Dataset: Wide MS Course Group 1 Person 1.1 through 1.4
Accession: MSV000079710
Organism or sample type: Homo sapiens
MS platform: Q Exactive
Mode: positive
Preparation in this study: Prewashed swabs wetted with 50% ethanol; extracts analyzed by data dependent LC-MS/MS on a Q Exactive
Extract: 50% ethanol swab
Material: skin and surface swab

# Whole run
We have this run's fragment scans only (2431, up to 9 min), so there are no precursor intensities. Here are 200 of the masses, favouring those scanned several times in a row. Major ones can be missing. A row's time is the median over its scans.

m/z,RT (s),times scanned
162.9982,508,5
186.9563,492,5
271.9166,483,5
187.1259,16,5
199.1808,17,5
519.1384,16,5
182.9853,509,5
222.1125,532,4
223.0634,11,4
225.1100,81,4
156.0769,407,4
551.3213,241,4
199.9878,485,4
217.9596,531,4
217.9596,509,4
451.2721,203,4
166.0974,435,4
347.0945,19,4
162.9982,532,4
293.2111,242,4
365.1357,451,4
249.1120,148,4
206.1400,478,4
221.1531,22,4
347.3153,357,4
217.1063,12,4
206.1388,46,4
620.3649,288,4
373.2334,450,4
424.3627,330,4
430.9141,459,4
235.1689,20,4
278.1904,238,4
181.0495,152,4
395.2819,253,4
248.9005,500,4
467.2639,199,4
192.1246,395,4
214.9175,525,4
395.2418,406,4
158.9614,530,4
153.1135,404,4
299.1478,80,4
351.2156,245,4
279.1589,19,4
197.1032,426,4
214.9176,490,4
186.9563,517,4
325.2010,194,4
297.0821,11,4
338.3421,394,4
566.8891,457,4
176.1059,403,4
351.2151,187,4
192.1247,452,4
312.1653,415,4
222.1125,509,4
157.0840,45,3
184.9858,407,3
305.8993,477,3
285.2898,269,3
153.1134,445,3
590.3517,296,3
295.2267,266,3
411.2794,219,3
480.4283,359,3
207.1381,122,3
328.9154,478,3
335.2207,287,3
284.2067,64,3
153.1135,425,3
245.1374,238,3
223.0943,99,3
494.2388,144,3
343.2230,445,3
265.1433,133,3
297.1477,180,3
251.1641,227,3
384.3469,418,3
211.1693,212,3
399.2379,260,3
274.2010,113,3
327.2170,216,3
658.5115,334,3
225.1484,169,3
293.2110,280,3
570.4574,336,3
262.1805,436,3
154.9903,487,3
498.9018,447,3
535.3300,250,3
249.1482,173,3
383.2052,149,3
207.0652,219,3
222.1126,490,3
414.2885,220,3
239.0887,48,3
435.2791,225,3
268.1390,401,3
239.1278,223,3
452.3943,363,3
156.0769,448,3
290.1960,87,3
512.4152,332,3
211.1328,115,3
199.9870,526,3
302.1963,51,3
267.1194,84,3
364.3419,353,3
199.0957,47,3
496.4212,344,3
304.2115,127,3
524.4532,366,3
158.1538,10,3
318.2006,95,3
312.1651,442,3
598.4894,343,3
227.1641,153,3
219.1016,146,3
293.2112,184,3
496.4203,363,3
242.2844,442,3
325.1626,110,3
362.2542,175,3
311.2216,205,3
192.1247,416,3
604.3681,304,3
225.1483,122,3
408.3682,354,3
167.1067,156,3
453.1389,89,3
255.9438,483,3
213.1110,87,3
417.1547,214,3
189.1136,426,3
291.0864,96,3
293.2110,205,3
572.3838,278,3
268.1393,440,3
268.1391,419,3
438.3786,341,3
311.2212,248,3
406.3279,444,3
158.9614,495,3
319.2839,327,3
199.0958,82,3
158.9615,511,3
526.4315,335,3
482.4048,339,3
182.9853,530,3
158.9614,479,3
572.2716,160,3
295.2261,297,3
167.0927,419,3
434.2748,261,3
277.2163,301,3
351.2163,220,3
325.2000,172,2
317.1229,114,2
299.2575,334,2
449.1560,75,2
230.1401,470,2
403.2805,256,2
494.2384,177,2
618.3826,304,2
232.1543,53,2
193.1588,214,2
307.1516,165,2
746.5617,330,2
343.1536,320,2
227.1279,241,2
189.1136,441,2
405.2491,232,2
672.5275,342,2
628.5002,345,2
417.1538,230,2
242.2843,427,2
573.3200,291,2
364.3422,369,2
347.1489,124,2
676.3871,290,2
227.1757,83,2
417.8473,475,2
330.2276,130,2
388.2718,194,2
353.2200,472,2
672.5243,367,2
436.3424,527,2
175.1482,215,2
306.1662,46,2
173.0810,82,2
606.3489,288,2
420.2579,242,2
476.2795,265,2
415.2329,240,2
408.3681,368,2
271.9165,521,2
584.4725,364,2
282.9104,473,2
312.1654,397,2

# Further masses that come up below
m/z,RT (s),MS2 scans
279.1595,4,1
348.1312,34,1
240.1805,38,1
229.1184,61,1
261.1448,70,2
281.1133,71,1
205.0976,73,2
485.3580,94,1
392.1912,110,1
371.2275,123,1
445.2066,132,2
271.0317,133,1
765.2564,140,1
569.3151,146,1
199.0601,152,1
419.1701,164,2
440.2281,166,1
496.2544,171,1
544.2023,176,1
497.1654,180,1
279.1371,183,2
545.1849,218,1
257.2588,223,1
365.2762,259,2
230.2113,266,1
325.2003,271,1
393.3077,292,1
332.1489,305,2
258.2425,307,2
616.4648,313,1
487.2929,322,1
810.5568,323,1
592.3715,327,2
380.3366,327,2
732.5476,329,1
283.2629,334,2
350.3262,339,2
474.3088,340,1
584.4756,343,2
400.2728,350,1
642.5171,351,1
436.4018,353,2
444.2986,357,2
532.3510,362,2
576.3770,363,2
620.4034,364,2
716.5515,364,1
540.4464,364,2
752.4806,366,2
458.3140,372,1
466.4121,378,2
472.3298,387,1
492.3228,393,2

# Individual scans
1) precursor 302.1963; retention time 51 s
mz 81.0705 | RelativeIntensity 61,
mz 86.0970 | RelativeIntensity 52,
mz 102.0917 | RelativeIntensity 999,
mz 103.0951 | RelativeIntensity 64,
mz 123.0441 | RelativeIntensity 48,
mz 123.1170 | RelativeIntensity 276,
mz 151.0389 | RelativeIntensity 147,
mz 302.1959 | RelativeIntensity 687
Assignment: Likely CC1(C)CC(OC(=O)CCC(=O)O)CC(C)(C)N1CCO (C15H27NO5, [M+H]+). Estimated probability 0.71.
Possible structures for C15H27NO5 [M+H]+ (probability): 0.71 CC1(C)CC(OC(=O)CCC(=O)O)CC(C)(C)N1CCO; 0.29 something else
Assigned peaks: 81.0705 C6H9+; 86.0970 C5H12N+; 102.0917 C5H12NO+; 123.0441 C7H7O2+; 123.1170 C9H15+; 151.0389 C8H7O3+; 302.1959 C15H28NO5+ precursor

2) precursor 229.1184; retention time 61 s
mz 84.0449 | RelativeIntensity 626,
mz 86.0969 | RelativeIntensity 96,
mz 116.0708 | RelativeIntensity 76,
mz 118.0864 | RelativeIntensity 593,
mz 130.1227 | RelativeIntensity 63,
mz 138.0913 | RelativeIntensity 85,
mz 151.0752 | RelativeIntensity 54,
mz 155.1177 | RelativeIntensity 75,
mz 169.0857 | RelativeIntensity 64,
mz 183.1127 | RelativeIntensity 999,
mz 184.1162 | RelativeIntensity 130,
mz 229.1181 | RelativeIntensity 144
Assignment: Tentative: Pyroglutamylvaline (C10H16N2O4, [M+H]+), C(C)(C)C(NC(=O)C1CCC(=O)N1)C(=O)O, or a close isomer. Belongs to Carboxylic acids and derivatives.
Assigned peaks: 84.0449 C4H6NO+; 86.0969 C5H12N+; 116.0708 C5H10NO2+; 118.0864 C5H12NO2+; 138.0913 C8H12NO+ (C2H5NO3 lost); 155.1177 C8H15N2O+ (C2H2O3 lost); 183.1127 C9H15N2O2+ (CH2O2 lost); 229.1181 C10H17N2O4+ precursor

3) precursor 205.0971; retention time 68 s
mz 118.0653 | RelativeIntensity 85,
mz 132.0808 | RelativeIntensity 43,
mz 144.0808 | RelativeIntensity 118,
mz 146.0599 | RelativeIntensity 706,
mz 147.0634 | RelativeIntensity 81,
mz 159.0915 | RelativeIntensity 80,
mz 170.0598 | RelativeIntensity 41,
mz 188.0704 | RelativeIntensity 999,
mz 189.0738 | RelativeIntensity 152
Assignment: [M+H]+ of Tryptophan (C11H12N2O2); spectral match. NC(Cc1c[nH]c2ccccc12)C(=O)O The spectrum does not separate it from O=C(O)CNCc1c[nH]c2ccccc12.
Assigned peaks: 118.0653 C8H8N+ (C3H5NO2 lost); 132.0808 C9H10N+ (C2H3NO2 lost); 144.0808 C10H10N+ (CH3NO2 lost); 146.0599 C9H8NO+ (C2H5NO lost); 159.0915 C10H11N2+ (CH2O2 lost); 170.0598 C11H8NO+ (H2O + NH3 lost); 188.0704 C11H10NO2+ (NH3 lost)

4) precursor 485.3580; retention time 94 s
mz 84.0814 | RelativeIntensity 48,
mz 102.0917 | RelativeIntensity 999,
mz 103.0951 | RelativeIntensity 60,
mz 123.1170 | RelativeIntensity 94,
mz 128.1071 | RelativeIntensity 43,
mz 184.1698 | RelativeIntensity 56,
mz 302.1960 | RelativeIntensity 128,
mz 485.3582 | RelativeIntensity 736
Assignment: Likely CC1(C)CC(OC(=O)CCC(=O)OC2CC(C)(C)N(CCO)C(C)(C)C2)CC(C)(C)N1CCO (C26H48N2O6, [M+H]+). Estimated probability 0.72. Class: Piperidines.
Possible structures for C26H48N2O6 [M+H]+ (probability): 0.72 CC1(C)CC(OC(=O)CCC(=O)OC2CC(C)(C)N(CCO)C(C)(C)C2)CC(C)(C)N1CCO; 0.04 CCON1C(C)(C)CC(OC(=O)CCC(=O)OC2CC(C)(C)N(OCC)C(C)(C)C2)CC1(C)C; 0.24 something else
Assigned peaks: 84.0814 C5H10N+ tetrahydropyridinium (piperidine type); 102.0917 C5H12NO+; 123.1170 C9H15+; 128.1071 C7H14NO+; 184.1698 C11H22NO+ (*C1CC(C)(C)N(CCO)C(C)(C)C1); 302.1960 C15H28NO5+ (*OC(=O)CCC(=O)OC1CC(C)(C)N(CCO)C(C)(C)C1); 485.3582 C26H49N2O6+ precursor

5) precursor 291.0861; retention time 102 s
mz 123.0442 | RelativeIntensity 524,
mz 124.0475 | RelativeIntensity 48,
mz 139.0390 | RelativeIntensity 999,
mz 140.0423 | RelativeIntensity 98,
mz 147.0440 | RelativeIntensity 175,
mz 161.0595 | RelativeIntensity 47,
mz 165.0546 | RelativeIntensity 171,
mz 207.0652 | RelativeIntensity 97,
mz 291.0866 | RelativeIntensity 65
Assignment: Neutral formula C15H14O6 ([M+H]+); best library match epicatechin, SMILES Oc1cc(O)c2c(c1)OC(c1ccc(O)c(O)c1)C(O)C2. The isomer 3`,4,4`,5,7-Pentahydroxyflavan (Oc1cc(O)c2c(c1)OC(c1ccc(O)c(O)c1)CC2O) fits about as well. (Phenylpropanoids and polyketides > Flavonoids).
Assigned peaks: 123.0442 C7H7O2+; 139.0390 C7H7O3+; 147.0440 C9H7O2+; 161.0595 C10H9O2+; 165.0546 C9H9O3+; 207.0652 C11H11O4+ (C4H4O2 lost); 291.0866 C15H15O6+ precursor

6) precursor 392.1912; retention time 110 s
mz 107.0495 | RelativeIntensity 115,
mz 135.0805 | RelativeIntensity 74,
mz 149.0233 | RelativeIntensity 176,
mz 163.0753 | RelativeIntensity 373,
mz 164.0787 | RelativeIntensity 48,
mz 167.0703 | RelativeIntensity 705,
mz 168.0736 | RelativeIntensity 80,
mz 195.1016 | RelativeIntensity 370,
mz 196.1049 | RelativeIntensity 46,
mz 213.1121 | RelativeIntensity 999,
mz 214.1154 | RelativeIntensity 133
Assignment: Tentatively Dihydrosyringin, COc1cc(CCCO)cc(OC)c1OC1OC(CO)C(O)C(O)C1O or a related isomer (C17H26O9, [M+NH4]+). Estimated probability 0.62. Class: Organooxygen compounds.
Assigned peaks: 107.0495 C7H7O+; 135.0805 C9H11O+; 149.0233 C8H5O3+; 163.0753 C10H11O2+; 167.0703 C9H11O3+; 195.1016 C11H15O3+; 213.1121 C11H17O4+

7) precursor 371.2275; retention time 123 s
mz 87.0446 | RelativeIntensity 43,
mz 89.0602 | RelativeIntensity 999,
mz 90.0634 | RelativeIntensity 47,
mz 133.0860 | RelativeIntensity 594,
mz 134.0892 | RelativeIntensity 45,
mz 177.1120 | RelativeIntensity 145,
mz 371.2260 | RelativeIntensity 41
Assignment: [M+H]+ of C16H34O9: Octaethylene glycol, OCCOCCOCCOCCOCCOCCOCCOCCO. Estimated probability 0.92. Class: Organooxygen compounds.
Possible structures for C16H34O9 [M+H]+ (probability): 0.92 Octaethylene glycol, OCCOCCOCCOCCOCCOCCOCCOCCO; 0.08 something else
Assigned peaks: 87.0446 C4H7O2+; 89.0602 C4H9O2+ (*CCOCCO); 133.0860 C6H13O3+ (*CCOCCOCCO); 177.1120 C8H17O4+ (*CCOCCOCCOCCO); 371.2260 C16H35O9+ precursor

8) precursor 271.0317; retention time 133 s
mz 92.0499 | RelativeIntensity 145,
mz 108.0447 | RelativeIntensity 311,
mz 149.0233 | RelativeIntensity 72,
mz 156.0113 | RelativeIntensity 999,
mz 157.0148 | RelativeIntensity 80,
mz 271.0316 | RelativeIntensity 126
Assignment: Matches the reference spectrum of sulfamethizole. Formula C9H10N4O2S2, ion [M+H]+, structure Cc1nnc(NS(=O)(=O)c2ccc(N)cc2)s1. Class: Benzenoids / Benzene and substituted derivatives.
Assigned peaks: 92.0499 C6H6N+ (*c1ccc(N)cc1); 108.0447 C6H6NO+; 156.0113 C6H6NO2S+ (*S(=O)(=O)c1ccc(N)cc1); 271.0316 C9H11N4O2S2+ precursor

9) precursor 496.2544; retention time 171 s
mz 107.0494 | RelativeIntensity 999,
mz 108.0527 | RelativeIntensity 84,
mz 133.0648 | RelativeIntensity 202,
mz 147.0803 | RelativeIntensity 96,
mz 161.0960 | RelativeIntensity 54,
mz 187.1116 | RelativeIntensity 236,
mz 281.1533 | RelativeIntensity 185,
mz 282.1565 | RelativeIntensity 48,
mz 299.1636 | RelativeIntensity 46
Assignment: Tentatively OCC1OC(OC(CCc2ccc(O)cc2)CC(O)CCc2ccc(O)cc2)C(O)C(O)C1O or a related isomer (C25H34O9, [M+NH4]+). Estimated probability 0.52.
Assigned peaks: 107.0494 C7H7O+; 133.0648 C9H9O+; 147.0803 C10H11O+; 161.0960 C11H13O+; 187.1116 C13H15O+; 299.1636 C19H23O3+

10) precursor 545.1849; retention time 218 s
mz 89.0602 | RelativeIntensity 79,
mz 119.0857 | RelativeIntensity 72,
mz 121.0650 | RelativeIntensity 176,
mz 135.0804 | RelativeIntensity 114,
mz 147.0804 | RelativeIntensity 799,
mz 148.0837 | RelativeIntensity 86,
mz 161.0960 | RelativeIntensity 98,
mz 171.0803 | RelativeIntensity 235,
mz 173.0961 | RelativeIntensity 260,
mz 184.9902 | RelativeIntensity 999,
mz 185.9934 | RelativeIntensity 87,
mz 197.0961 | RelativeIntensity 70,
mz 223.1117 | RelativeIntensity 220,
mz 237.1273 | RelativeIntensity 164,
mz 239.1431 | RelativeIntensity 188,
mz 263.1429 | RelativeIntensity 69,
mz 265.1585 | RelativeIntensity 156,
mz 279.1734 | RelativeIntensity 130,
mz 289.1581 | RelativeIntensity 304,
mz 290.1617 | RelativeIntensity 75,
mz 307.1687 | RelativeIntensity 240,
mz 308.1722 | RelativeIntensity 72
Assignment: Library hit: Prednisolone metasulfobenzoate; C28H32O9S; [M+H]+; CC12C=CC(=O)C=C1CCC1C2C(O)CC2(C)C1CCC2(O)C(=O)COC(=O)c1cccc(S(=O)(=O)O)c1.
Assigned peaks: 119.0857 C9H11+; 121.0650 C8H9O+; 135.0804 C9H11O+; 147.0804 C10H11O+; 161.0960 C11H13O+; 171.0803 C12H11O+; 173.0961 C12H13O+; 184.9902 C7H5O4S+ (*C(=O)c1cccc(S(=O)(=O)O)c1); 197.0961 C14H13O+; 223.1117 C16H15O+; 237.1273 C17H17O+; 239.1431 C17H19O+; 263.1429 C19H19O+; 265.1585 C19H21O+; 279.1734 C20H23O+; 289.1581 C21H21O+; 307.1687 C21H23O2+

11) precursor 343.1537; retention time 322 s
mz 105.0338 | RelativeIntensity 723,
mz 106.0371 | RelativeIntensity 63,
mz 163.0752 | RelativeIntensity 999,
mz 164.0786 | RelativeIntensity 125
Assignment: Tentatively Di(propylene glycol) dibenzoate, CC(COCC(C)OC(=O)c1ccccc1)OC(=O)c1ccccc1 (C20H22O5, [M+H]+). Estimated probability 0.61. Class: Benzene and substituted derivatives.
Possible structures for C20H22O5 [M+H]+ (probability): 0.61 Di(propylene glycol) dibenzoate, CC(COCC(C)OC(=O)c1ccccc1)OC(=O)c1ccccc1; 0.11 2-(2-benzoyloxypropoxy)propyl benzoate, CC(COC(=O)c1ccccc1)OCC(C)OC(=O)c1ccccc1; 0.10 3-(3-benzoyloxypropoxy)propyl benzoate, O=C(OCCCOCCCOC(=O)c1ccccc1)c1ccccc1; 0.09 2-(1-benzoyloxypropan-2-yloxy)propyl benzoate, CC(COC(=O)c1ccccc1)OC(C)COC(=O)c1ccccc1; 0.09 something else
Assigned peaks: 105.0338 C7H5O+; 163.0752 C10H11O2+

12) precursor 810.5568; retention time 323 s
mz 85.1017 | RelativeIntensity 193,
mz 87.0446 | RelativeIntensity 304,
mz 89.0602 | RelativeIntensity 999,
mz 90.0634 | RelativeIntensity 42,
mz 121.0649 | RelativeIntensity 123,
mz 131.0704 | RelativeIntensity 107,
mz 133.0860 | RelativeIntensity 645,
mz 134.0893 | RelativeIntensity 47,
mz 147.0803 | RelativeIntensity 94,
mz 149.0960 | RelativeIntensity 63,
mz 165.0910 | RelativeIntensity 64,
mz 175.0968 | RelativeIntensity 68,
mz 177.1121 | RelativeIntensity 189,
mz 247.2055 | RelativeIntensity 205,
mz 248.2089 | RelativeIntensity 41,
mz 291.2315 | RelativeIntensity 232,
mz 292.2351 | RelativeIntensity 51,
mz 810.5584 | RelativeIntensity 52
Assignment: Tentatively CCCCCCCCCc1ccc(OCCOCCOCCOCCOCCOCCOCCOCCOCCOCCOCCOCCOCCO)cc1 or a related isomer (C41H76O14, [M+NH4]+). Estimated probability 0.52.
Possible structures for C41H76O14 [M+NH4]+ (probability): 0.23 CCCCCCCCCc1ccc(OCCOCCOCCOCCOCCOCCOCCOCCOCCOCCOCCOCCOCCO)cc1; 0.05 CCCCCCC(C)(C)c1ccc(OCCOCCOCCOCCOCCOCCOCCOCCOCCOCCOCCOCCOCCO)cc1; 0.05 CCC(C)CCC(CC)c1ccc(OCCOCCOCCOCCOCCOCCOCCOCCOCCOCCOCCOCCOCCO)cc1; 0.03 CCCCCC(C)(CC)c1ccc(OCCOCCOCCOCCOCCOCCOCCOCCOCCOCCOCCOCCOCCO)cc1; 0.64 something else
Assigned peaks: 85.1017 C6H13+; 87.0446 C4H7O2+; 89.0602 C4H9O2+; 121.0649 C8H9O+; 131.0704 C6H11O3+; 133.0860 C6H13O3+; 147.0803 C10H11O+; 149.0960 C10H13O+; 165.0910 C10H13O2+; 175.0968 C8H15O4+; 177.1121 C8H17O4+; 247.2055 C17H27O+; 291.2315 C19H31O2+; 810.5584 C41H80NO14+ precursor

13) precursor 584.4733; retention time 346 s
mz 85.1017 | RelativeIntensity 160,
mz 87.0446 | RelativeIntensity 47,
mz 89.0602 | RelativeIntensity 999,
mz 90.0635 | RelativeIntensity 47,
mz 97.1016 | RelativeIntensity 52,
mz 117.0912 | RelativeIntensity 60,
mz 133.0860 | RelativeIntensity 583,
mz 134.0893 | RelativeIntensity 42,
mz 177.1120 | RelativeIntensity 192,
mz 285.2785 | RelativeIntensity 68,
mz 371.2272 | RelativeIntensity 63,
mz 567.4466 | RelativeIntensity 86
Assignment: Tentatively CCCCCCCCCCCCCCOCCOCCOCCOCCOCCOCCOCCOCCO or a related isomer (C30H62O9, [M+NH4]+). Estimated probability 0.65. Class: Organooxygen compounds.
Assigned peaks: 85.1017 C6H13+; 87.0446 C4H7O2+; 89.0602 C4H9O2+; 97.1016 C7H13+; 117.0912 C6H13O2+; 133.0860 C6H13O3+; 177.1120 C8H17O4+; 285.2785 C18H37O2+; 371.2272 C16H35O9+; 567.4466 C30H63O9+ (NH3 lost)

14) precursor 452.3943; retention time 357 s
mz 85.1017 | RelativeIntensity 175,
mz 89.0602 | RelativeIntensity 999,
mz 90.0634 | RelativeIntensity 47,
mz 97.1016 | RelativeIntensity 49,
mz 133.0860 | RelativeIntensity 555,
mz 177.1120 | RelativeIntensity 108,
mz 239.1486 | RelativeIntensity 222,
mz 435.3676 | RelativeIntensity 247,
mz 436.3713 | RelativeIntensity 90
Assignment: Tentatively CCCCCCCCCCCCCCOCCOCCOCCOCCOCCO or a related isomer (C24H50O6, [M+NH4]+). Estimated probability 0.55. Class: Organooxygen compounds.
Assigned peaks: 85.1017 C6H13+; 97.1016 C7H13+; 239.1486 C10H23O6+; 435.3676 C24H51O6+ (NH3 lost)

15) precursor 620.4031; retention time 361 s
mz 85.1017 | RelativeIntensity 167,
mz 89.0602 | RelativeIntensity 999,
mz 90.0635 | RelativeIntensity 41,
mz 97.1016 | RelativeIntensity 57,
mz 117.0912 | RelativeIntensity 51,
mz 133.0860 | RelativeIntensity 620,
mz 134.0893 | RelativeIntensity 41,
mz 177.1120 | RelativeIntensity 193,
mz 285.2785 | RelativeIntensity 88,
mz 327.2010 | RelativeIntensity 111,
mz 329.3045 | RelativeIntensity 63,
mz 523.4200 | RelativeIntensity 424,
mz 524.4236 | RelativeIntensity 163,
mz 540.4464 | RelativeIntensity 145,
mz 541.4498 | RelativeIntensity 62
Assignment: [M+NH4]+ of C28H58O11S; probably CCCCCCCCCCCCCCOCCOCCOCCOCCOCCOCCOCCOS(=O)(=O)O or a near isomer. Estimated probability 0.71.
Assigned peaks: 85.1017 C6H13+; 89.0602 C4H9O2+; 97.1016 C7H13+; 117.0912 C6H13O2+; 133.0860 C6H13O3+; 177.1120 C8H17O4+; 285.2785 C18H37O2+; 327.2010 C14H31O8+; 329.3045 C20H41O3+; 523.4200 C28H59O8+ (H3NO3S lost)

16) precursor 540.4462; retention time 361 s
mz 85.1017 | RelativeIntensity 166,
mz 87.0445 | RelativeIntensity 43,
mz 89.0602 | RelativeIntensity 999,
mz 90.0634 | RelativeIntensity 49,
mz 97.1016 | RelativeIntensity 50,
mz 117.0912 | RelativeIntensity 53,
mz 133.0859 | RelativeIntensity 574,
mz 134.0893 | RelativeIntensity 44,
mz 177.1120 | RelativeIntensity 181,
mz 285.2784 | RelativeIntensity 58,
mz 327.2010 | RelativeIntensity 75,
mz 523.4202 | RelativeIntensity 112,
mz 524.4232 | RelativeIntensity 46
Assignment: Tentatively CCCCCCCCCCCCCCOCCOCCOCCOCCOCCOCCOCCO or a related isomer (C28H58O8, [M+NH4]+). Estimated probability 0.53. Class: Organooxygen compounds.
Assigned peaks: 85.1017 C6H13+; 87.0445 C4H7O2+; 97.1016 C7H13+; 117.0912 C6H13O2+; 285.2784 C18H37O2+; 327.2010 C14H31O8+; 523.4202 C28H59O8+ (NH3 lost)

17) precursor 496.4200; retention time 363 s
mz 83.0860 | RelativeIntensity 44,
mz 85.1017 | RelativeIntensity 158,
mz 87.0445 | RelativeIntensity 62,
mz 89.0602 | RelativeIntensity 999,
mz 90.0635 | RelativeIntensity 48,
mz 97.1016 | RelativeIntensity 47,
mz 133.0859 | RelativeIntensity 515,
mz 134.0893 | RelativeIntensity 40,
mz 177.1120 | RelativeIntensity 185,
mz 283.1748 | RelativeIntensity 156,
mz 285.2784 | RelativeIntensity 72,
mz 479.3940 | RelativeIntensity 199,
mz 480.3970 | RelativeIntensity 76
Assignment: Tentatively 3,6,9,12,15,18-Hexaoxadotriacontan-1-ol, CCCCCCCCCCCCCCOCCOCCOCCOCCOCCOCCO or a related isomer (C26H54O7, [M+NH4]+). Estimated probability 0.59. Class: Organooxygen compounds.
Assigned peaks: 83.0860 C6H11+; 85.1017 C6H13+; 87.0445 C4H7O2+; 97.1016 C7H13+; 283.1748 C12H27O7+; 479.3940 C26H55O7+ (NH3 lost)

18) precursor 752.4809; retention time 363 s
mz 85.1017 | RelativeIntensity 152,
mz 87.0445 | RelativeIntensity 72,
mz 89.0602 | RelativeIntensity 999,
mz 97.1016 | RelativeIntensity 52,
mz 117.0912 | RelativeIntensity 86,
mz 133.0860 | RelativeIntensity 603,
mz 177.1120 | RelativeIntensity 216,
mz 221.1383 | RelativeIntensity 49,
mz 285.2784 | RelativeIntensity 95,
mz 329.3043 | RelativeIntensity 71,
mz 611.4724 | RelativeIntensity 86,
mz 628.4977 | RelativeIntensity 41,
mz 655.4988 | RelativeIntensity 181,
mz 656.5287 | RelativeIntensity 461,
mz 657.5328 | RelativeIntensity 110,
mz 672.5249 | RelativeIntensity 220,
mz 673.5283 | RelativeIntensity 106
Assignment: Tentatively CCCCCCCCCCCCCCOCCOCCOCCOCCOCCOCCOCCOCCOCCOCCOS(=O)(=O)O or a related isomer (C34H70O14S, [M+NH4]+). Estimated probability 0.55.
Assigned peaks: 85.1017 C6H13+; 87.0445 C4H7O2+; 89.0602 C4H9O2+; 97.1016 C7H13+; 117.0912 C6H13O2+; 133.0860 C6H13O3+; 177.1120 C8H17O4+; 221.1383 C10H21O5+; 285.2784 C18H37O2+; 329.3043 C20H41O3+; 611.4724 C32H67O10+; 655.4988 C34H71O11+ (H3NO3S lost)

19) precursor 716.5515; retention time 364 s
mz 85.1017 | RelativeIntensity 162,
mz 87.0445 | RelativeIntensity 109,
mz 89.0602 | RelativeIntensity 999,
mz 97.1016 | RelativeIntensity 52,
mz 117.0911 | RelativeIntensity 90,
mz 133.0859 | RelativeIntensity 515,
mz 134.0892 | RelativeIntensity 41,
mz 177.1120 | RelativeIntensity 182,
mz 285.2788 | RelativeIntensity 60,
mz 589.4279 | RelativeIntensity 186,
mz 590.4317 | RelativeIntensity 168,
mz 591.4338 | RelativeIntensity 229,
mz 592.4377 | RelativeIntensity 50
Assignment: Tentatively CCCCCCCCCCCCCCOCCOCCOCCOCCOCCOCCOCCOCCOCCOCCOCCO or a related isomer (C36H74O12, [M+NH4]+). Estimated probability 0.51.
Possible structures for C36H74O12 [M+NH4]+ (probability): 0.38 CCCCCCCCCCCCCCOCCOCCOCCOCCOCCOCCOCCOCCOCCOCCOCCO; 0.62 something else
Assigned peaks: 85.1017 C6H13+; 87.0445 C4H7O2+; 89.0602 C4H9O2+; 97.1016 C7H13+; 117.0911 C6H13O2+; 133.0859 C6H13O3+; 177.1120 C8H17O4+; 285.2788 C18H37O2+

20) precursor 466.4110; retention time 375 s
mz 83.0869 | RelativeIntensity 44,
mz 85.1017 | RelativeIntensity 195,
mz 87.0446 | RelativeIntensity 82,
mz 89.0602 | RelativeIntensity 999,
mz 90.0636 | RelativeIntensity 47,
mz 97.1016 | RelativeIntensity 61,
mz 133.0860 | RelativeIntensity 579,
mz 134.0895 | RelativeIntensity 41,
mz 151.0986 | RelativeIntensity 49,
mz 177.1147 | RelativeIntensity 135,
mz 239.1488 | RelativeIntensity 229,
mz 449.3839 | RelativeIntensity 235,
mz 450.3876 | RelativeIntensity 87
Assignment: Tentatively CCCCCCCCCCCCCCCOCCOCCOCCOCCOCCO or a related isomer (C25H52O6, [M+NH4]+). Estimated probability 0.54. Class: Organooxygen compounds.
Assigned peaks: 85.1017 C6H13+; 87.0446 C4H7O2+; 97.1016 C7H13+; 239.1488 C10H23O6+; 449.3839 C25H53O6+ (NH3 lost)

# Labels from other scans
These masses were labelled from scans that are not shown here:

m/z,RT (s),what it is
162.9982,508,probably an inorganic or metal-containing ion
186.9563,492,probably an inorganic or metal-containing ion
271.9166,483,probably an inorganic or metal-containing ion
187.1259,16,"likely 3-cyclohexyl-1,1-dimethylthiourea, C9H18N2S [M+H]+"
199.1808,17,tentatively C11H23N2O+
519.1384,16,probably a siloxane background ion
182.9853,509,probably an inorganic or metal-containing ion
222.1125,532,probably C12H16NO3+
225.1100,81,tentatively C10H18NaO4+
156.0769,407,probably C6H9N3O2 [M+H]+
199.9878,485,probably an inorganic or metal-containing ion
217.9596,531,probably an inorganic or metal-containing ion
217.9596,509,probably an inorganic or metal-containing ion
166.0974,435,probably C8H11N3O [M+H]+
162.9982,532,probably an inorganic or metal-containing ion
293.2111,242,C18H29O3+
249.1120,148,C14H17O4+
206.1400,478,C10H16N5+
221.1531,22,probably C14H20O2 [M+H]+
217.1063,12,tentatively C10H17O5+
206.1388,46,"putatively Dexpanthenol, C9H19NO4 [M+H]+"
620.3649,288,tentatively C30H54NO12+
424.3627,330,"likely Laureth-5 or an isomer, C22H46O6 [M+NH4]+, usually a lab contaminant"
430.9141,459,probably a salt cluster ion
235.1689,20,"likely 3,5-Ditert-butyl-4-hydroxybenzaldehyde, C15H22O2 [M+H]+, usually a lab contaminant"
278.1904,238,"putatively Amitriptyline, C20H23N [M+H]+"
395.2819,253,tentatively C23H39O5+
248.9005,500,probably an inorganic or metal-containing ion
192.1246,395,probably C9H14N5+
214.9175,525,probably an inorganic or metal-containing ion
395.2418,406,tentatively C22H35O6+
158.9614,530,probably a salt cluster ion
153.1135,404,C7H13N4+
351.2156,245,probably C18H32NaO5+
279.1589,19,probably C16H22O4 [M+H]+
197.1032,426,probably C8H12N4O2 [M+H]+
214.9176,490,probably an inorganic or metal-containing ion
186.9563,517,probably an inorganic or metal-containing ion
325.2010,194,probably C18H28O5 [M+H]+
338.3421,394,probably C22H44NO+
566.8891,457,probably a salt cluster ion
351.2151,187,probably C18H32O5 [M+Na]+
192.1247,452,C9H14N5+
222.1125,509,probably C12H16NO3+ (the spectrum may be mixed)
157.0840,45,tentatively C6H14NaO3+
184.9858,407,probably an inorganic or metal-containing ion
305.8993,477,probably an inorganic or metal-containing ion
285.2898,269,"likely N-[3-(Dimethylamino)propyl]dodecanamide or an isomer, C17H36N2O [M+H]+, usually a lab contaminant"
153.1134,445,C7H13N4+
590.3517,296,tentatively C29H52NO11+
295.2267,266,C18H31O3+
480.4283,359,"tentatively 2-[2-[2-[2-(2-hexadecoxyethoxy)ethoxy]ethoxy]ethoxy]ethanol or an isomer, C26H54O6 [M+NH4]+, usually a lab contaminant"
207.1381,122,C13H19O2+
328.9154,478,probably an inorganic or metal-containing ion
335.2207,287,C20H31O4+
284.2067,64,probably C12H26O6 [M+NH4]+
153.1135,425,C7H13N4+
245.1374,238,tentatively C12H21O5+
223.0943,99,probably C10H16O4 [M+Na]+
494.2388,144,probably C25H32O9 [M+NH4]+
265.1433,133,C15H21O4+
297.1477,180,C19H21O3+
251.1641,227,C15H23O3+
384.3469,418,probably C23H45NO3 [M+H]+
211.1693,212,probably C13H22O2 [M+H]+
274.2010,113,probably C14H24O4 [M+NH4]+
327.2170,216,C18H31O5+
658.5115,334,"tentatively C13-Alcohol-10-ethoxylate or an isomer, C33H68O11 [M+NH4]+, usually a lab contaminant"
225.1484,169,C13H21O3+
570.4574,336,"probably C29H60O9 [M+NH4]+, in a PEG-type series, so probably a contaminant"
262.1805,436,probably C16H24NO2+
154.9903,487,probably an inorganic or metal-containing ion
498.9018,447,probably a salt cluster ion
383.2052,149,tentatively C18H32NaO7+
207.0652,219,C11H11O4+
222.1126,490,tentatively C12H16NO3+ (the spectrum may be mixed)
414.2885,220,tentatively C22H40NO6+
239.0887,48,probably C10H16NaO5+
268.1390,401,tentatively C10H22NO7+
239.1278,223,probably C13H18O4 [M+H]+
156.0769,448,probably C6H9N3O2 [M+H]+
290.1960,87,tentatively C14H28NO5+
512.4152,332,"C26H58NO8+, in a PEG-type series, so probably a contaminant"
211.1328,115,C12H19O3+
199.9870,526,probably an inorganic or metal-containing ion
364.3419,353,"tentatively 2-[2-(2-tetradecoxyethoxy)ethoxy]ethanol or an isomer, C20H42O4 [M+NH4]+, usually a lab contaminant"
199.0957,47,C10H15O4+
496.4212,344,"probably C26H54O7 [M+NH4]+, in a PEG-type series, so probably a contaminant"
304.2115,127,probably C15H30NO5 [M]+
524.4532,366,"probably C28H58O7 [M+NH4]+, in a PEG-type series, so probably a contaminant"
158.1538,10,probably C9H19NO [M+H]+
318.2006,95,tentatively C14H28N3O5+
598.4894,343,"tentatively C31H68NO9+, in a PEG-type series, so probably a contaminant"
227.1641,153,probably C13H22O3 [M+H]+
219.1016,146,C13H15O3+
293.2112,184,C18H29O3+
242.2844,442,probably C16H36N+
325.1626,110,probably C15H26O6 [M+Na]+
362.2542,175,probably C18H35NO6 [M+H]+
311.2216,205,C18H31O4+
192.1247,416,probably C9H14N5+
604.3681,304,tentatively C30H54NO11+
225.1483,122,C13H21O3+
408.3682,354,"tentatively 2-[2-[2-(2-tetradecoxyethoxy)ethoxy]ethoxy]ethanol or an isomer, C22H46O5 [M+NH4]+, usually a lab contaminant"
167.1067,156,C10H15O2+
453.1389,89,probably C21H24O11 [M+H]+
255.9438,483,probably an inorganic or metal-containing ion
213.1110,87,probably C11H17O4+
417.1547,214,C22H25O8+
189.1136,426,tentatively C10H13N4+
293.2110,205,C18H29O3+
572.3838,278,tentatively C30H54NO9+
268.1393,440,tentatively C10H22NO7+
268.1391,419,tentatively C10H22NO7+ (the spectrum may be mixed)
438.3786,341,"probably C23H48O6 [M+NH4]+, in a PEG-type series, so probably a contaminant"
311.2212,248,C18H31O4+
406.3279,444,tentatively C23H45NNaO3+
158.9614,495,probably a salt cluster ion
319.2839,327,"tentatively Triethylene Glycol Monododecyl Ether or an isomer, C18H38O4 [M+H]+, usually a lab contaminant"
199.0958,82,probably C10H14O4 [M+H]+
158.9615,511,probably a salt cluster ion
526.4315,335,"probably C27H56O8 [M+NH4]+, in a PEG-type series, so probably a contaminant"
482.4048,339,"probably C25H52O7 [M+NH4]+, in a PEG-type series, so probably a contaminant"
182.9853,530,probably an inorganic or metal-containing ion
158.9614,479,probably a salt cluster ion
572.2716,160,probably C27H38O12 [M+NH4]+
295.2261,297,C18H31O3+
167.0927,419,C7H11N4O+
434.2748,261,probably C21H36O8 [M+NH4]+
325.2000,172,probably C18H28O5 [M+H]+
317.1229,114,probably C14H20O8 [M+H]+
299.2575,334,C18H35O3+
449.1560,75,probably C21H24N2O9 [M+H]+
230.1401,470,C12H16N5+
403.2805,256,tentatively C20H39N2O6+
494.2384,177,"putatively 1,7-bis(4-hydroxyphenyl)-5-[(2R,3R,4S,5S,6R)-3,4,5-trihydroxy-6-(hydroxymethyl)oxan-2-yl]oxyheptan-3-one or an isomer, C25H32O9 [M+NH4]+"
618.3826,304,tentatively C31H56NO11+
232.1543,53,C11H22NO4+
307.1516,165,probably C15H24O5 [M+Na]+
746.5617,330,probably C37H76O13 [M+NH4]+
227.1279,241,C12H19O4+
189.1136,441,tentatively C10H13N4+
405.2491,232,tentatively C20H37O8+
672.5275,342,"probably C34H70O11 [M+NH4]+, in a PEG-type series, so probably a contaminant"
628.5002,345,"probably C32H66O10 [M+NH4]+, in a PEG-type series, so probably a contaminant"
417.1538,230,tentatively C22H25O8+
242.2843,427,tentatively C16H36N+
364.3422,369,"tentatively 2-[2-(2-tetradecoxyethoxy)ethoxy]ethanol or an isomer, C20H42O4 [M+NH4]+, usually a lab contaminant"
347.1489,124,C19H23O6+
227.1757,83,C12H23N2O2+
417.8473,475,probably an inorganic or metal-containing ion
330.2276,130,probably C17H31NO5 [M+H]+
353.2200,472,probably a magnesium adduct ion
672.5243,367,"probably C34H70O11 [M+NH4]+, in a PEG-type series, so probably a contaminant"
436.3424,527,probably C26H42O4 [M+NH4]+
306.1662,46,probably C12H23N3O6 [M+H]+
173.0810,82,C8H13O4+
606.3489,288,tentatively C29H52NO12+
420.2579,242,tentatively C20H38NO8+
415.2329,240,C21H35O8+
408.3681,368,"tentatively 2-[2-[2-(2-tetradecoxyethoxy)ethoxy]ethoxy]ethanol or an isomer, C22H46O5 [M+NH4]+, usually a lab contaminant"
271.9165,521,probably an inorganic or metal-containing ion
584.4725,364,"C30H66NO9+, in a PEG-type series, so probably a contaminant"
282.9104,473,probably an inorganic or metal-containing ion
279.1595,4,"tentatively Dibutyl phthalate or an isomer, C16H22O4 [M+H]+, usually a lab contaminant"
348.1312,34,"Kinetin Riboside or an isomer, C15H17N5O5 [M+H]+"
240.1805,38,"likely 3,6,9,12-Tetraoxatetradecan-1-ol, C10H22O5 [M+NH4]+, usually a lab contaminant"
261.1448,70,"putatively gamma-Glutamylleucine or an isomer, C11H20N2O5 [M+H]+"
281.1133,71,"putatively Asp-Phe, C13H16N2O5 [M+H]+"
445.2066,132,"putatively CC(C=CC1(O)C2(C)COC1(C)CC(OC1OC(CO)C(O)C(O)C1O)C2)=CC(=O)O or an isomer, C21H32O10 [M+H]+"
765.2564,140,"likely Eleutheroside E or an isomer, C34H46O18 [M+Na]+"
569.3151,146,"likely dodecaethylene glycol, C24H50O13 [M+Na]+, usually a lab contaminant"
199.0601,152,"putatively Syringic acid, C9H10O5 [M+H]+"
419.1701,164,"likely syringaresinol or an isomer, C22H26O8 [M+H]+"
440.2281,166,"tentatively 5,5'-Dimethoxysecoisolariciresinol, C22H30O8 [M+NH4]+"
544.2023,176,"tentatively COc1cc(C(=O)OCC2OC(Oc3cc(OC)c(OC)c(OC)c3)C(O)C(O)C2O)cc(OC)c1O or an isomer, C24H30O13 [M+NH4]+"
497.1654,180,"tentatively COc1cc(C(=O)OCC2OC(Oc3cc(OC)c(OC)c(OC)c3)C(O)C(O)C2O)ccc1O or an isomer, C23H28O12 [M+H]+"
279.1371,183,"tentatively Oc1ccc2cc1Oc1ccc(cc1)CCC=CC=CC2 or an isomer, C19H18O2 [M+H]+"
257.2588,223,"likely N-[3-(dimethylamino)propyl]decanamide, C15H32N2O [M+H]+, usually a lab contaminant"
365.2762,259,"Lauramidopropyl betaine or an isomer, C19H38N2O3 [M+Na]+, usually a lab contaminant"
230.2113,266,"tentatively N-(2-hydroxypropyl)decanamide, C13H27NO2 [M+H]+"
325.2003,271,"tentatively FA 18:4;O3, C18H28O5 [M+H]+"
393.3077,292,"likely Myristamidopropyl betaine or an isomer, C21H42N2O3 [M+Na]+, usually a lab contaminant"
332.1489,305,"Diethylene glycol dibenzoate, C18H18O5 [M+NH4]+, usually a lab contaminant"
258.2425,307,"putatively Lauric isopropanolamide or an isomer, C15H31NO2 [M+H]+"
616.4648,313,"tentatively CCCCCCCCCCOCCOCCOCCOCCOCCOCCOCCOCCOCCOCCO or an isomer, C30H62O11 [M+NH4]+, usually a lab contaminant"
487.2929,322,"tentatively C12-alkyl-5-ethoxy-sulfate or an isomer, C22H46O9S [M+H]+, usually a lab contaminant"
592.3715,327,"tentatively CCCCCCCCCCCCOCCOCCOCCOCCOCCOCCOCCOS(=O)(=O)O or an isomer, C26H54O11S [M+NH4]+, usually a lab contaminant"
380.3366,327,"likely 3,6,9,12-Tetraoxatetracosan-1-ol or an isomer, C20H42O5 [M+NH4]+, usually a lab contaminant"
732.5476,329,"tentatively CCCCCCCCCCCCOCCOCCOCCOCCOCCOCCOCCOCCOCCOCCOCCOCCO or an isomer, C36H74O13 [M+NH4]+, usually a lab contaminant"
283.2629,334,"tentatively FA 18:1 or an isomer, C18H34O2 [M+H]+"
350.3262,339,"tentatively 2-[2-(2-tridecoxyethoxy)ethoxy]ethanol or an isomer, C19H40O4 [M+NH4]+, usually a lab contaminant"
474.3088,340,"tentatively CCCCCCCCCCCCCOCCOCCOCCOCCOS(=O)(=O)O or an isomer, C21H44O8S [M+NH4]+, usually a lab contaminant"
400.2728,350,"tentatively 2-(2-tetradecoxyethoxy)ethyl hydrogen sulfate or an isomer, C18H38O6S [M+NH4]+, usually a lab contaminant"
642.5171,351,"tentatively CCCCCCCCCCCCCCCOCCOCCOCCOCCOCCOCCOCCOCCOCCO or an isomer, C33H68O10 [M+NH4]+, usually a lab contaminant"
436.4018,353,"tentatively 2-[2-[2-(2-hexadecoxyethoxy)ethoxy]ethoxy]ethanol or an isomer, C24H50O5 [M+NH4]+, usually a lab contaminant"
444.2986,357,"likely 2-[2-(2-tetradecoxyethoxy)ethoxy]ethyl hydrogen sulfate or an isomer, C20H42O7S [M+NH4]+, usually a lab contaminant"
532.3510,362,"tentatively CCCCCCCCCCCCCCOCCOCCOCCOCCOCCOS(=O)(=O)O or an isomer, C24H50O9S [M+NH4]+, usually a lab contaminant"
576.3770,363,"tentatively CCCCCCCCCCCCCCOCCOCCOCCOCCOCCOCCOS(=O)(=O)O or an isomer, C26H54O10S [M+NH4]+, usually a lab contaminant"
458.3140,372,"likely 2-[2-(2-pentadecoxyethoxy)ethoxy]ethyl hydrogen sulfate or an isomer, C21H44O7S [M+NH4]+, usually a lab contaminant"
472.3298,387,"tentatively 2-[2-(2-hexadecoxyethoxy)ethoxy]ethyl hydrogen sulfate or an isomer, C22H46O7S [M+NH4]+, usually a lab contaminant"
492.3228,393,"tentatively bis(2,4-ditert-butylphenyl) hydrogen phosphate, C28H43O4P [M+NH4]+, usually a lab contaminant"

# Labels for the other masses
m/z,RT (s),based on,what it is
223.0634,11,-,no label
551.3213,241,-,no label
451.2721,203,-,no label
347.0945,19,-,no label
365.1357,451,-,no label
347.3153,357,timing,"probably [M+H]+ of the molecule that gives 364.3419 (tentatively 2-[2-(2-tetradecoxyethoxy)ethoxy]ethanol or an isomer), usually a lab contaminant"
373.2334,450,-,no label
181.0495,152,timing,probably [M+H-H2O]+ of the molecule that gives 199.0601 (putatively Syringic acid)
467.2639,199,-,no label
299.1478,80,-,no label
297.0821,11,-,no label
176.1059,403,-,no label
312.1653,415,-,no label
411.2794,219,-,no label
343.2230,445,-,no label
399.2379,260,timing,probably [M+H-H2O]+ of the molecule that gives 434.2748 (C21H36O8)
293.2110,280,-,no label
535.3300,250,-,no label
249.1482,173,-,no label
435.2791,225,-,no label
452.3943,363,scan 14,"tentatively CCCCCCCCCCCCCCOCCOCCOCCOCCOCCO or an isomer, C24H50O6 [M+NH4]+, usually a lab contaminant"
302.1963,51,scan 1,"likely CC1(C)CC(OC(=O)CCC(=O)O)CC(C)(C)N1CCO, C15H27NO5 [M+H]+, usually a lab contaminant"
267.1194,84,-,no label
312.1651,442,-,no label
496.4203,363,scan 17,"tentatively 3,6,9,12,15,18-Hexaoxadotriacontan-1-ol or an isomer, C26H54O7 [M+NH4]+, usually a lab contaminant"
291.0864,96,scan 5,"putatively epicatechin or an isomer, C15H14O6 [M+H]+"
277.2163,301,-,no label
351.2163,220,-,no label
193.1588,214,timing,probably [M+H-H2O]+ of the molecule that gives 211.1693 (C13H22O2)
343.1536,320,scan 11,"tentatively Di(propylene glycol) dibenzoate, C20H22O5 [M+H]+, usually a lab contaminant"
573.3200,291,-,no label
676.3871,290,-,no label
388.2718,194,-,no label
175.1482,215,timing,probably [M+H-2H2O]+ of the molecule that gives 211.1693 (C13H22O2)
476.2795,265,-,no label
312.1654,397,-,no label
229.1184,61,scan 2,"tentatively Pyroglutamylvaline or an isomer, C10H16N2O4 [M+H]+"
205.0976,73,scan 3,"putatively Tryptophan or an isomer, C11H12N2O2 [M+H]+"
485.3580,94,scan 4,"likely CC1(C)CC(OC(=O)CCC(=O)OC2CC(C)(C)N(CCO)C(C)(C)C2)CC(C)(C)N1CCO, C26H48N2O6 [M+H]+, usually a lab contaminant"
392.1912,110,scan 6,"tentatively Dihydrosyringin or an isomer, C17H26O9 [M+NH4]+"
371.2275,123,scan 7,"Octaethylene glycol, C16H34O9 [M+H]+, usually a lab contaminant"
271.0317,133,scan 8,"putatively sulfamethizole, C9H10N4O2S2 [M+H]+, often an added standard"
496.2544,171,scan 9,"tentatively OCC1OC(OC(CCc2ccc(O)cc2)CC(O)CCc2ccc(O)cc2)C(O)C(O)C1O or an isomer, C25H34O9 [M+NH4]+"
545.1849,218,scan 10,"putatively Prednisolone metasulfobenzoate, C28H32O9S [M+H]+"
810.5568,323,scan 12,"tentatively CCCCCCCCCc1ccc(OCCOCCOCCOCCOCCOCCOCCOCCOCCOCCOCCOCCOCCO)cc1 or an isomer, C41H76O14 [M+NH4]+, usually a lab contaminant"
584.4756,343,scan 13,"tentatively CCCCCCCCCCCCCCOCCOCCOCCOCCOCCOCCOCCOCCO or an isomer, C30H62O9 [M+NH4]+, usually a lab contaminant"
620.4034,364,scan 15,"likely CCCCCCCCCCCCCCOCCOCCOCCOCCOCCOCCOCCOS(=O)(=O)O or an isomer, C28H58O11S [M+NH4]+, usually a lab contaminant"
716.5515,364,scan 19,"tentatively CCCCCCCCCCCCCCOCCOCCOCCOCCOCCOCCOCCOCCOCCOCCOCCO or an isomer, C36H74O12 [M+NH4]+, usually a lab contaminant"
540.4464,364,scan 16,"tentatively CCCCCCCCCCCCCCOCCOCCOCCOCCOCCOCCOCCO or an isomer, C28H58O8 [M+NH4]+, usually a lab contaminant"
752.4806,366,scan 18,"tentatively CCCCCCCCCCCCCCOCCOCCOCCOCCOCCOCCOCCOCCOCCOCCOS(=O)(=O)O or an isomer, C34H70O14S [M+NH4]+, usually a lab contaminant"
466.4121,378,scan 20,"tentatively CCCCCCCCCCCCCCCOCCOCCOCCOCCOCCO or an isomer, C25H52O6 [M+NH4]+, usually a lab contaminant"

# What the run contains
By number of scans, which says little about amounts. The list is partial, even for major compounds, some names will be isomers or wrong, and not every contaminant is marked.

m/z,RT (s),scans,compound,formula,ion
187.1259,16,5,"likely 3-cyclohexyl-1,1-dimethylthiourea",C9H18N2S,[M+H]+
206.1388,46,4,putatively Dexpanthenol,C9H19NO4,[M+H]+
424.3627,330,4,"likely Laureth-5 or an isomer, usually a lab contaminant",C22H46O6,[M+NH4]+
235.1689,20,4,"likely 3,5-Ditert-butyl-4-hydroxybenzaldehyde, usually a lab contaminant",C15H22O2,[M+H]+
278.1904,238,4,putatively Amitriptyline,C20H23N,[M+H]+
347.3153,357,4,"tentatively 2-[2-(2-tetradecoxyethoxy)ethoxy]ethanol or an isomer, usually a lab contaminant",C20H42O4,probably [M+H]+
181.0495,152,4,putatively Syringic acid,C9H10O5,probably [M+H-H2O]+
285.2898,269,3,"likely N-[3-(Dimethylamino)propyl]dodecanamide or an isomer, usually a lab contaminant",C17H36N2O,[M+H]+
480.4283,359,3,"tentatively 2-[2-[2-[2-(2-hexadecoxyethoxy)ethoxy]ethoxy]ethoxy]ethanol or an isomer, usually a lab contaminant",C26H54O6,[M+NH4]+
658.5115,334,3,"tentatively C13-Alcohol-10-ethoxylate or an isomer, usually a lab contaminant",C33H68O11,[M+NH4]+
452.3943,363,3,"tentatively CCCCCCCCCCCCCCOCCOCCOCCOCCOCCO or an isomer, usually a lab contaminant",C24H50O6,[M+NH4]+
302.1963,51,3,"likely CC1(C)CC(OC(=O)CCC(=O)O)CC(C)(C)N1CCO, usually a lab contaminant",C15H27NO5,[M+H]+
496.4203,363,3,"tentatively 3,6,9,12,15,18-Hexaoxadotriacontan-1-ol or an isomer, usually a lab contaminant",C26H54O7,[M+NH4]+
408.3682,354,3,"tentatively 2-[2-[2-(2-tetradecoxyethoxy)ethoxy]ethoxy]ethanol or an isomer, usually a lab contaminant",C22H46O5,[M+NH4]+
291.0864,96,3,putatively epicatechin or an isomer,C15H14O6,[M+H]+
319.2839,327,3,"tentatively Triethylene Glycol Monododecyl Ether or an isomer, usually a lab contaminant",C18H38O4,[M+H]+
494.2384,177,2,"putatively 1,7-bis(4-hydroxyphenyl)-5-[(2R,3R,4S,5S,6R)-3,4,5-trihydroxy-6-(hydroxymethyl)oxan-2-yl]oxyheptan-3-one or an isomer",C25H32O9,[M+NH4]+
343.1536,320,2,"tentatively Di(propylene glycol) dibenzoate, usually a lab contaminant",C20H22O5,[M+H]+
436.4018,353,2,"tentatively 2-[2-[2-(2-hexadecoxyethoxy)ethoxy]ethoxy]ethanol or an isomer, usually a lab contaminant",C24H50O5,[M+NH4]+
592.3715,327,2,"tentatively CCCCCCCCCCCCOCCOCCOCCOCCOCCOCCOCCOS(=O)(=O)O or an isomer, usually a lab contaminant",C26H54O11S,[M+NH4]+
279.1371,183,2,tentatively Oc1ccc2cc1Oc1ccc(cc1)CCC=CC=CC2 or an isomer,C19H18O2,[M+H]+
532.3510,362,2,"tentatively CCCCCCCCCCCCCCOCCOCCOCCOCCOCCOS(=O)(=O)O or an isomer, usually a lab contaminant",C24H50O9S,[M+NH4]+
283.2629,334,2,tentatively FA 18:1 or an isomer,C18H34O2,[M+H]+
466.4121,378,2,"tentatively CCCCCCCCCCCCCCCOCCOCCOCCOCCOCCO or an isomer, usually a lab contaminant",C25H52O6,[M+NH4]+
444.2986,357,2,"likely 2-[2-(2-tetradecoxyethoxy)ethoxy]ethyl hydrogen sulfate or an isomer, usually a lab contaminant",C20H42O7S,[M+NH4]+
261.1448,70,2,putatively gamma-Glutamylleucine or an isomer,C11H20N2O5,[M+H]+
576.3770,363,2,"tentatively CCCCCCCCCCCCCCOCCOCCOCCOCCOCCOCCOS(=O)(=O)O or an isomer, usually a lab contaminant",C26H54O10S,[M+NH4]+
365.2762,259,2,"Lauramidopropyl betaine or an isomer, usually a lab contaminant",C19H38N2O3,[M+Na]+
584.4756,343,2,"tentatively CCCCCCCCCCCCCCOCCOCCOCCOCCOCCOCCOCCOCCO or an isomer, usually a lab contaminant",C30H62O9,[M+NH4]+
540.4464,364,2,"tentatively CCCCCCCCCCCCCCOCCOCCOCCOCCOCCOCCOCCO or an isomer, usually a lab contaminant",C28H58O8,[M+NH4]+
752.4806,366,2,"tentatively CCCCCCCCCCCCCCOCCOCCOCCOCCOCCOCCOCCOCCOCCOCCOS(=O)(=O)O or an isomer, usually a lab contaminant",C34H70O14S,[M+NH4]+
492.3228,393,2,"tentatively bis(2,4-ditert-butylphenyl) hydrogen phosphate, usually a lab contaminant",C28H43O4P,[M+NH4]+
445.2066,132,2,putatively CC(C=CC1(O)C2(C)COC1(C)CC(OC1OC(CO)C(O)C(O)C1O)C2)=CC(=O)O or an isomer,C21H32O10,[M+H]+
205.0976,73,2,putatively Tryptophan or an isomer,C11H12N2O2,[M+H]+
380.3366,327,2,"likely 3,6,9,12-Tetraoxatetracosan-1-ol or an isomer, usually a lab contaminant",C20H42O5,[M+NH4]+
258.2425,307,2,putatively Lauric isopropanolamide or an isomer,C15H31NO2,[M+H]+
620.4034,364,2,"likely CCCCCCCCCCCCCCOCCOCCOCCOCCOCCOCCOCCOS(=O)(=O)O or an isomer, usually a lab contaminant",C28H58O11S,[M+NH4]+
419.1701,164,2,likely syringaresinol or an isomer,C22H26O8,[M+H]+
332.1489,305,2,"Diethylene glycol dibenzoate, usually a lab contaminant",C18H18O5,[M+NH4]+
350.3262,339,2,"tentatively 2-[2-(2-tridecoxyethoxy)ethoxy]ethanol or an isomer, usually a lab contaminant",C19H40O4,[M+NH4]+
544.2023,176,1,tentatively COc1cc(C(=O)OCC2OC(Oc3cc(OC)c(OC)c(OC)c3)C(O)C(O)C2O)cc(OC)c1O or an isomer,C24H30O13,[M+NH4]+
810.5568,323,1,"tentatively CCCCCCCCCc1ccc(OCCOCCOCCOCCOCCOCCOCCOCCOCCOCCOCCOCCOCCO)cc1 or an isomer, usually a lab contaminant",C41H76O14,[M+NH4]+
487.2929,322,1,"tentatively C12-alkyl-5-ethoxy-sulfate or an isomer, usually a lab contaminant",C22H46O9S,[M+H]+
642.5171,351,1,"tentatively CCCCCCCCCCCCCCCOCCOCCOCCOCCOCCOCCOCCOCCOCCO or an isomer, usually a lab contaminant",C33H68O10,[M+NH4]+
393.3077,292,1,"likely Myristamidopropyl betaine or an isomer, usually a lab contaminant",C21H42N2O3,[M+Na]+
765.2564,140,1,likely Eleutheroside E or an isomer,C34H46O18,[M+Na]+
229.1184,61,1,tentatively Pyroglutamylvaline or an isomer,C10H16N2O4,[M+H]+
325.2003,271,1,tentatively FA 18:4;O3,C18H28O5,[M+H]+
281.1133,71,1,putatively Asp-Phe,C13H16N2O5,[M+H]+
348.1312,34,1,Kinetin Riboside or an isomer,C15H17N5O5,[M+H]+
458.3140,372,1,"likely 2-[2-(2-pentadecoxyethoxy)ethoxy]ethyl hydrogen sulfate or an isomer, usually a lab contaminant",C21H44O7S,[M+NH4]+
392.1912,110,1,tentatively Dihydrosyringin or an isomer,C17H26O9,[M+NH4]+
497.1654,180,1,tentatively COc1cc(C(=O)OCC2OC(Oc3cc(OC)c(OC)c(OC)c3)C(O)C(O)C2O)ccc1O or an isomer,C23H28O12,[M+H]+
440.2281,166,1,"tentatively 5,5'-Dimethoxysecoisolariciresinol",C22H30O8,[M+NH4]+
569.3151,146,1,"likely dodecaethylene glycol, usually a lab contaminant",C24H50O13,[M+Na]+
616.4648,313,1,"tentatively CCCCCCCCCCOCCOCCOCCOCCOCCOCCOCCOCCOCCOCCO or an isomer, usually a lab contaminant",C30H62O11,[M+NH4]+
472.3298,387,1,"tentatively 2-[2-(2-hexadecoxyethoxy)ethoxy]ethyl hydrogen sulfate or an isomer, usually a lab contaminant",C22H46O7S,[M+NH4]+
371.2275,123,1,"Octaethylene glycol, usually a lab contaminant",C16H34O9,[M+H]+
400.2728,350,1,"tentatively 2-(2-tetradecoxyethoxy)ethyl hydrogen sulfate or an isomer, usually a lab contaminant",C18H38O6S,[M+NH4]+
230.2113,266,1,tentatively N-(2-hydroxypropyl)decanamide,C13H27NO2,[M+H]+
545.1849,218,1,putatively Prednisolone metasulfobenzoate,C28H32O9S,[M+H]+
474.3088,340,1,"tentatively CCCCCCCCCCCCCOCCOCCOCCOCCOS(=O)(=O)O or an isomer, usually a lab contaminant",C21H44O8S,[M+NH4]+
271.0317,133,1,"putatively sulfamethizole, often an added standard",C9H10N4O2S2,[M+H]+
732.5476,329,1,"tentatively CCCCCCCCCCCCOCCOCCOCCOCCOCCOCCOCCOCCOCCOCCOCCOCCO or an isomer, usually a lab contaminant",C36H74O13,[M+NH4]+
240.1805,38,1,"likely 3,6,9,12-Tetraoxatetradecan-1-ol, usually a lab contaminant",C10H22O5,[M+NH4]+
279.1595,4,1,"tentatively Dibutyl phthalate or an isomer, usually a lab contaminant",C16H22O4,[M+H]+
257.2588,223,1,"likely N-[3-(dimethylamino)propyl]decanamide, usually a lab contaminant",C15H32N2O,[M+H]+
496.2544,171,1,tentatively OCC1OC(OC(CCc2ccc(O)cc2)CC(O)CCc2ccc(O)cc2)C(O)C(O)C1O or an isomer,C25H34O9,[M+NH4]+
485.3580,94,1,"likely CC1(C)CC(OC(=O)CCC(=O)OC2CC(C)(C)N(CCO)C(C)(C)C2)CC(C)(C)N1CCO, usually a lab contaminant",C26H48N2O6,[M+H]+
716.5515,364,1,"tentatively CCCCCCCCCCCCCCOCCOCCOCCOCCOCCOCCOCCOCCOCCOCCOCCO or an isomer, usually a lab contaminant",C36H74O12,[M+NH4]+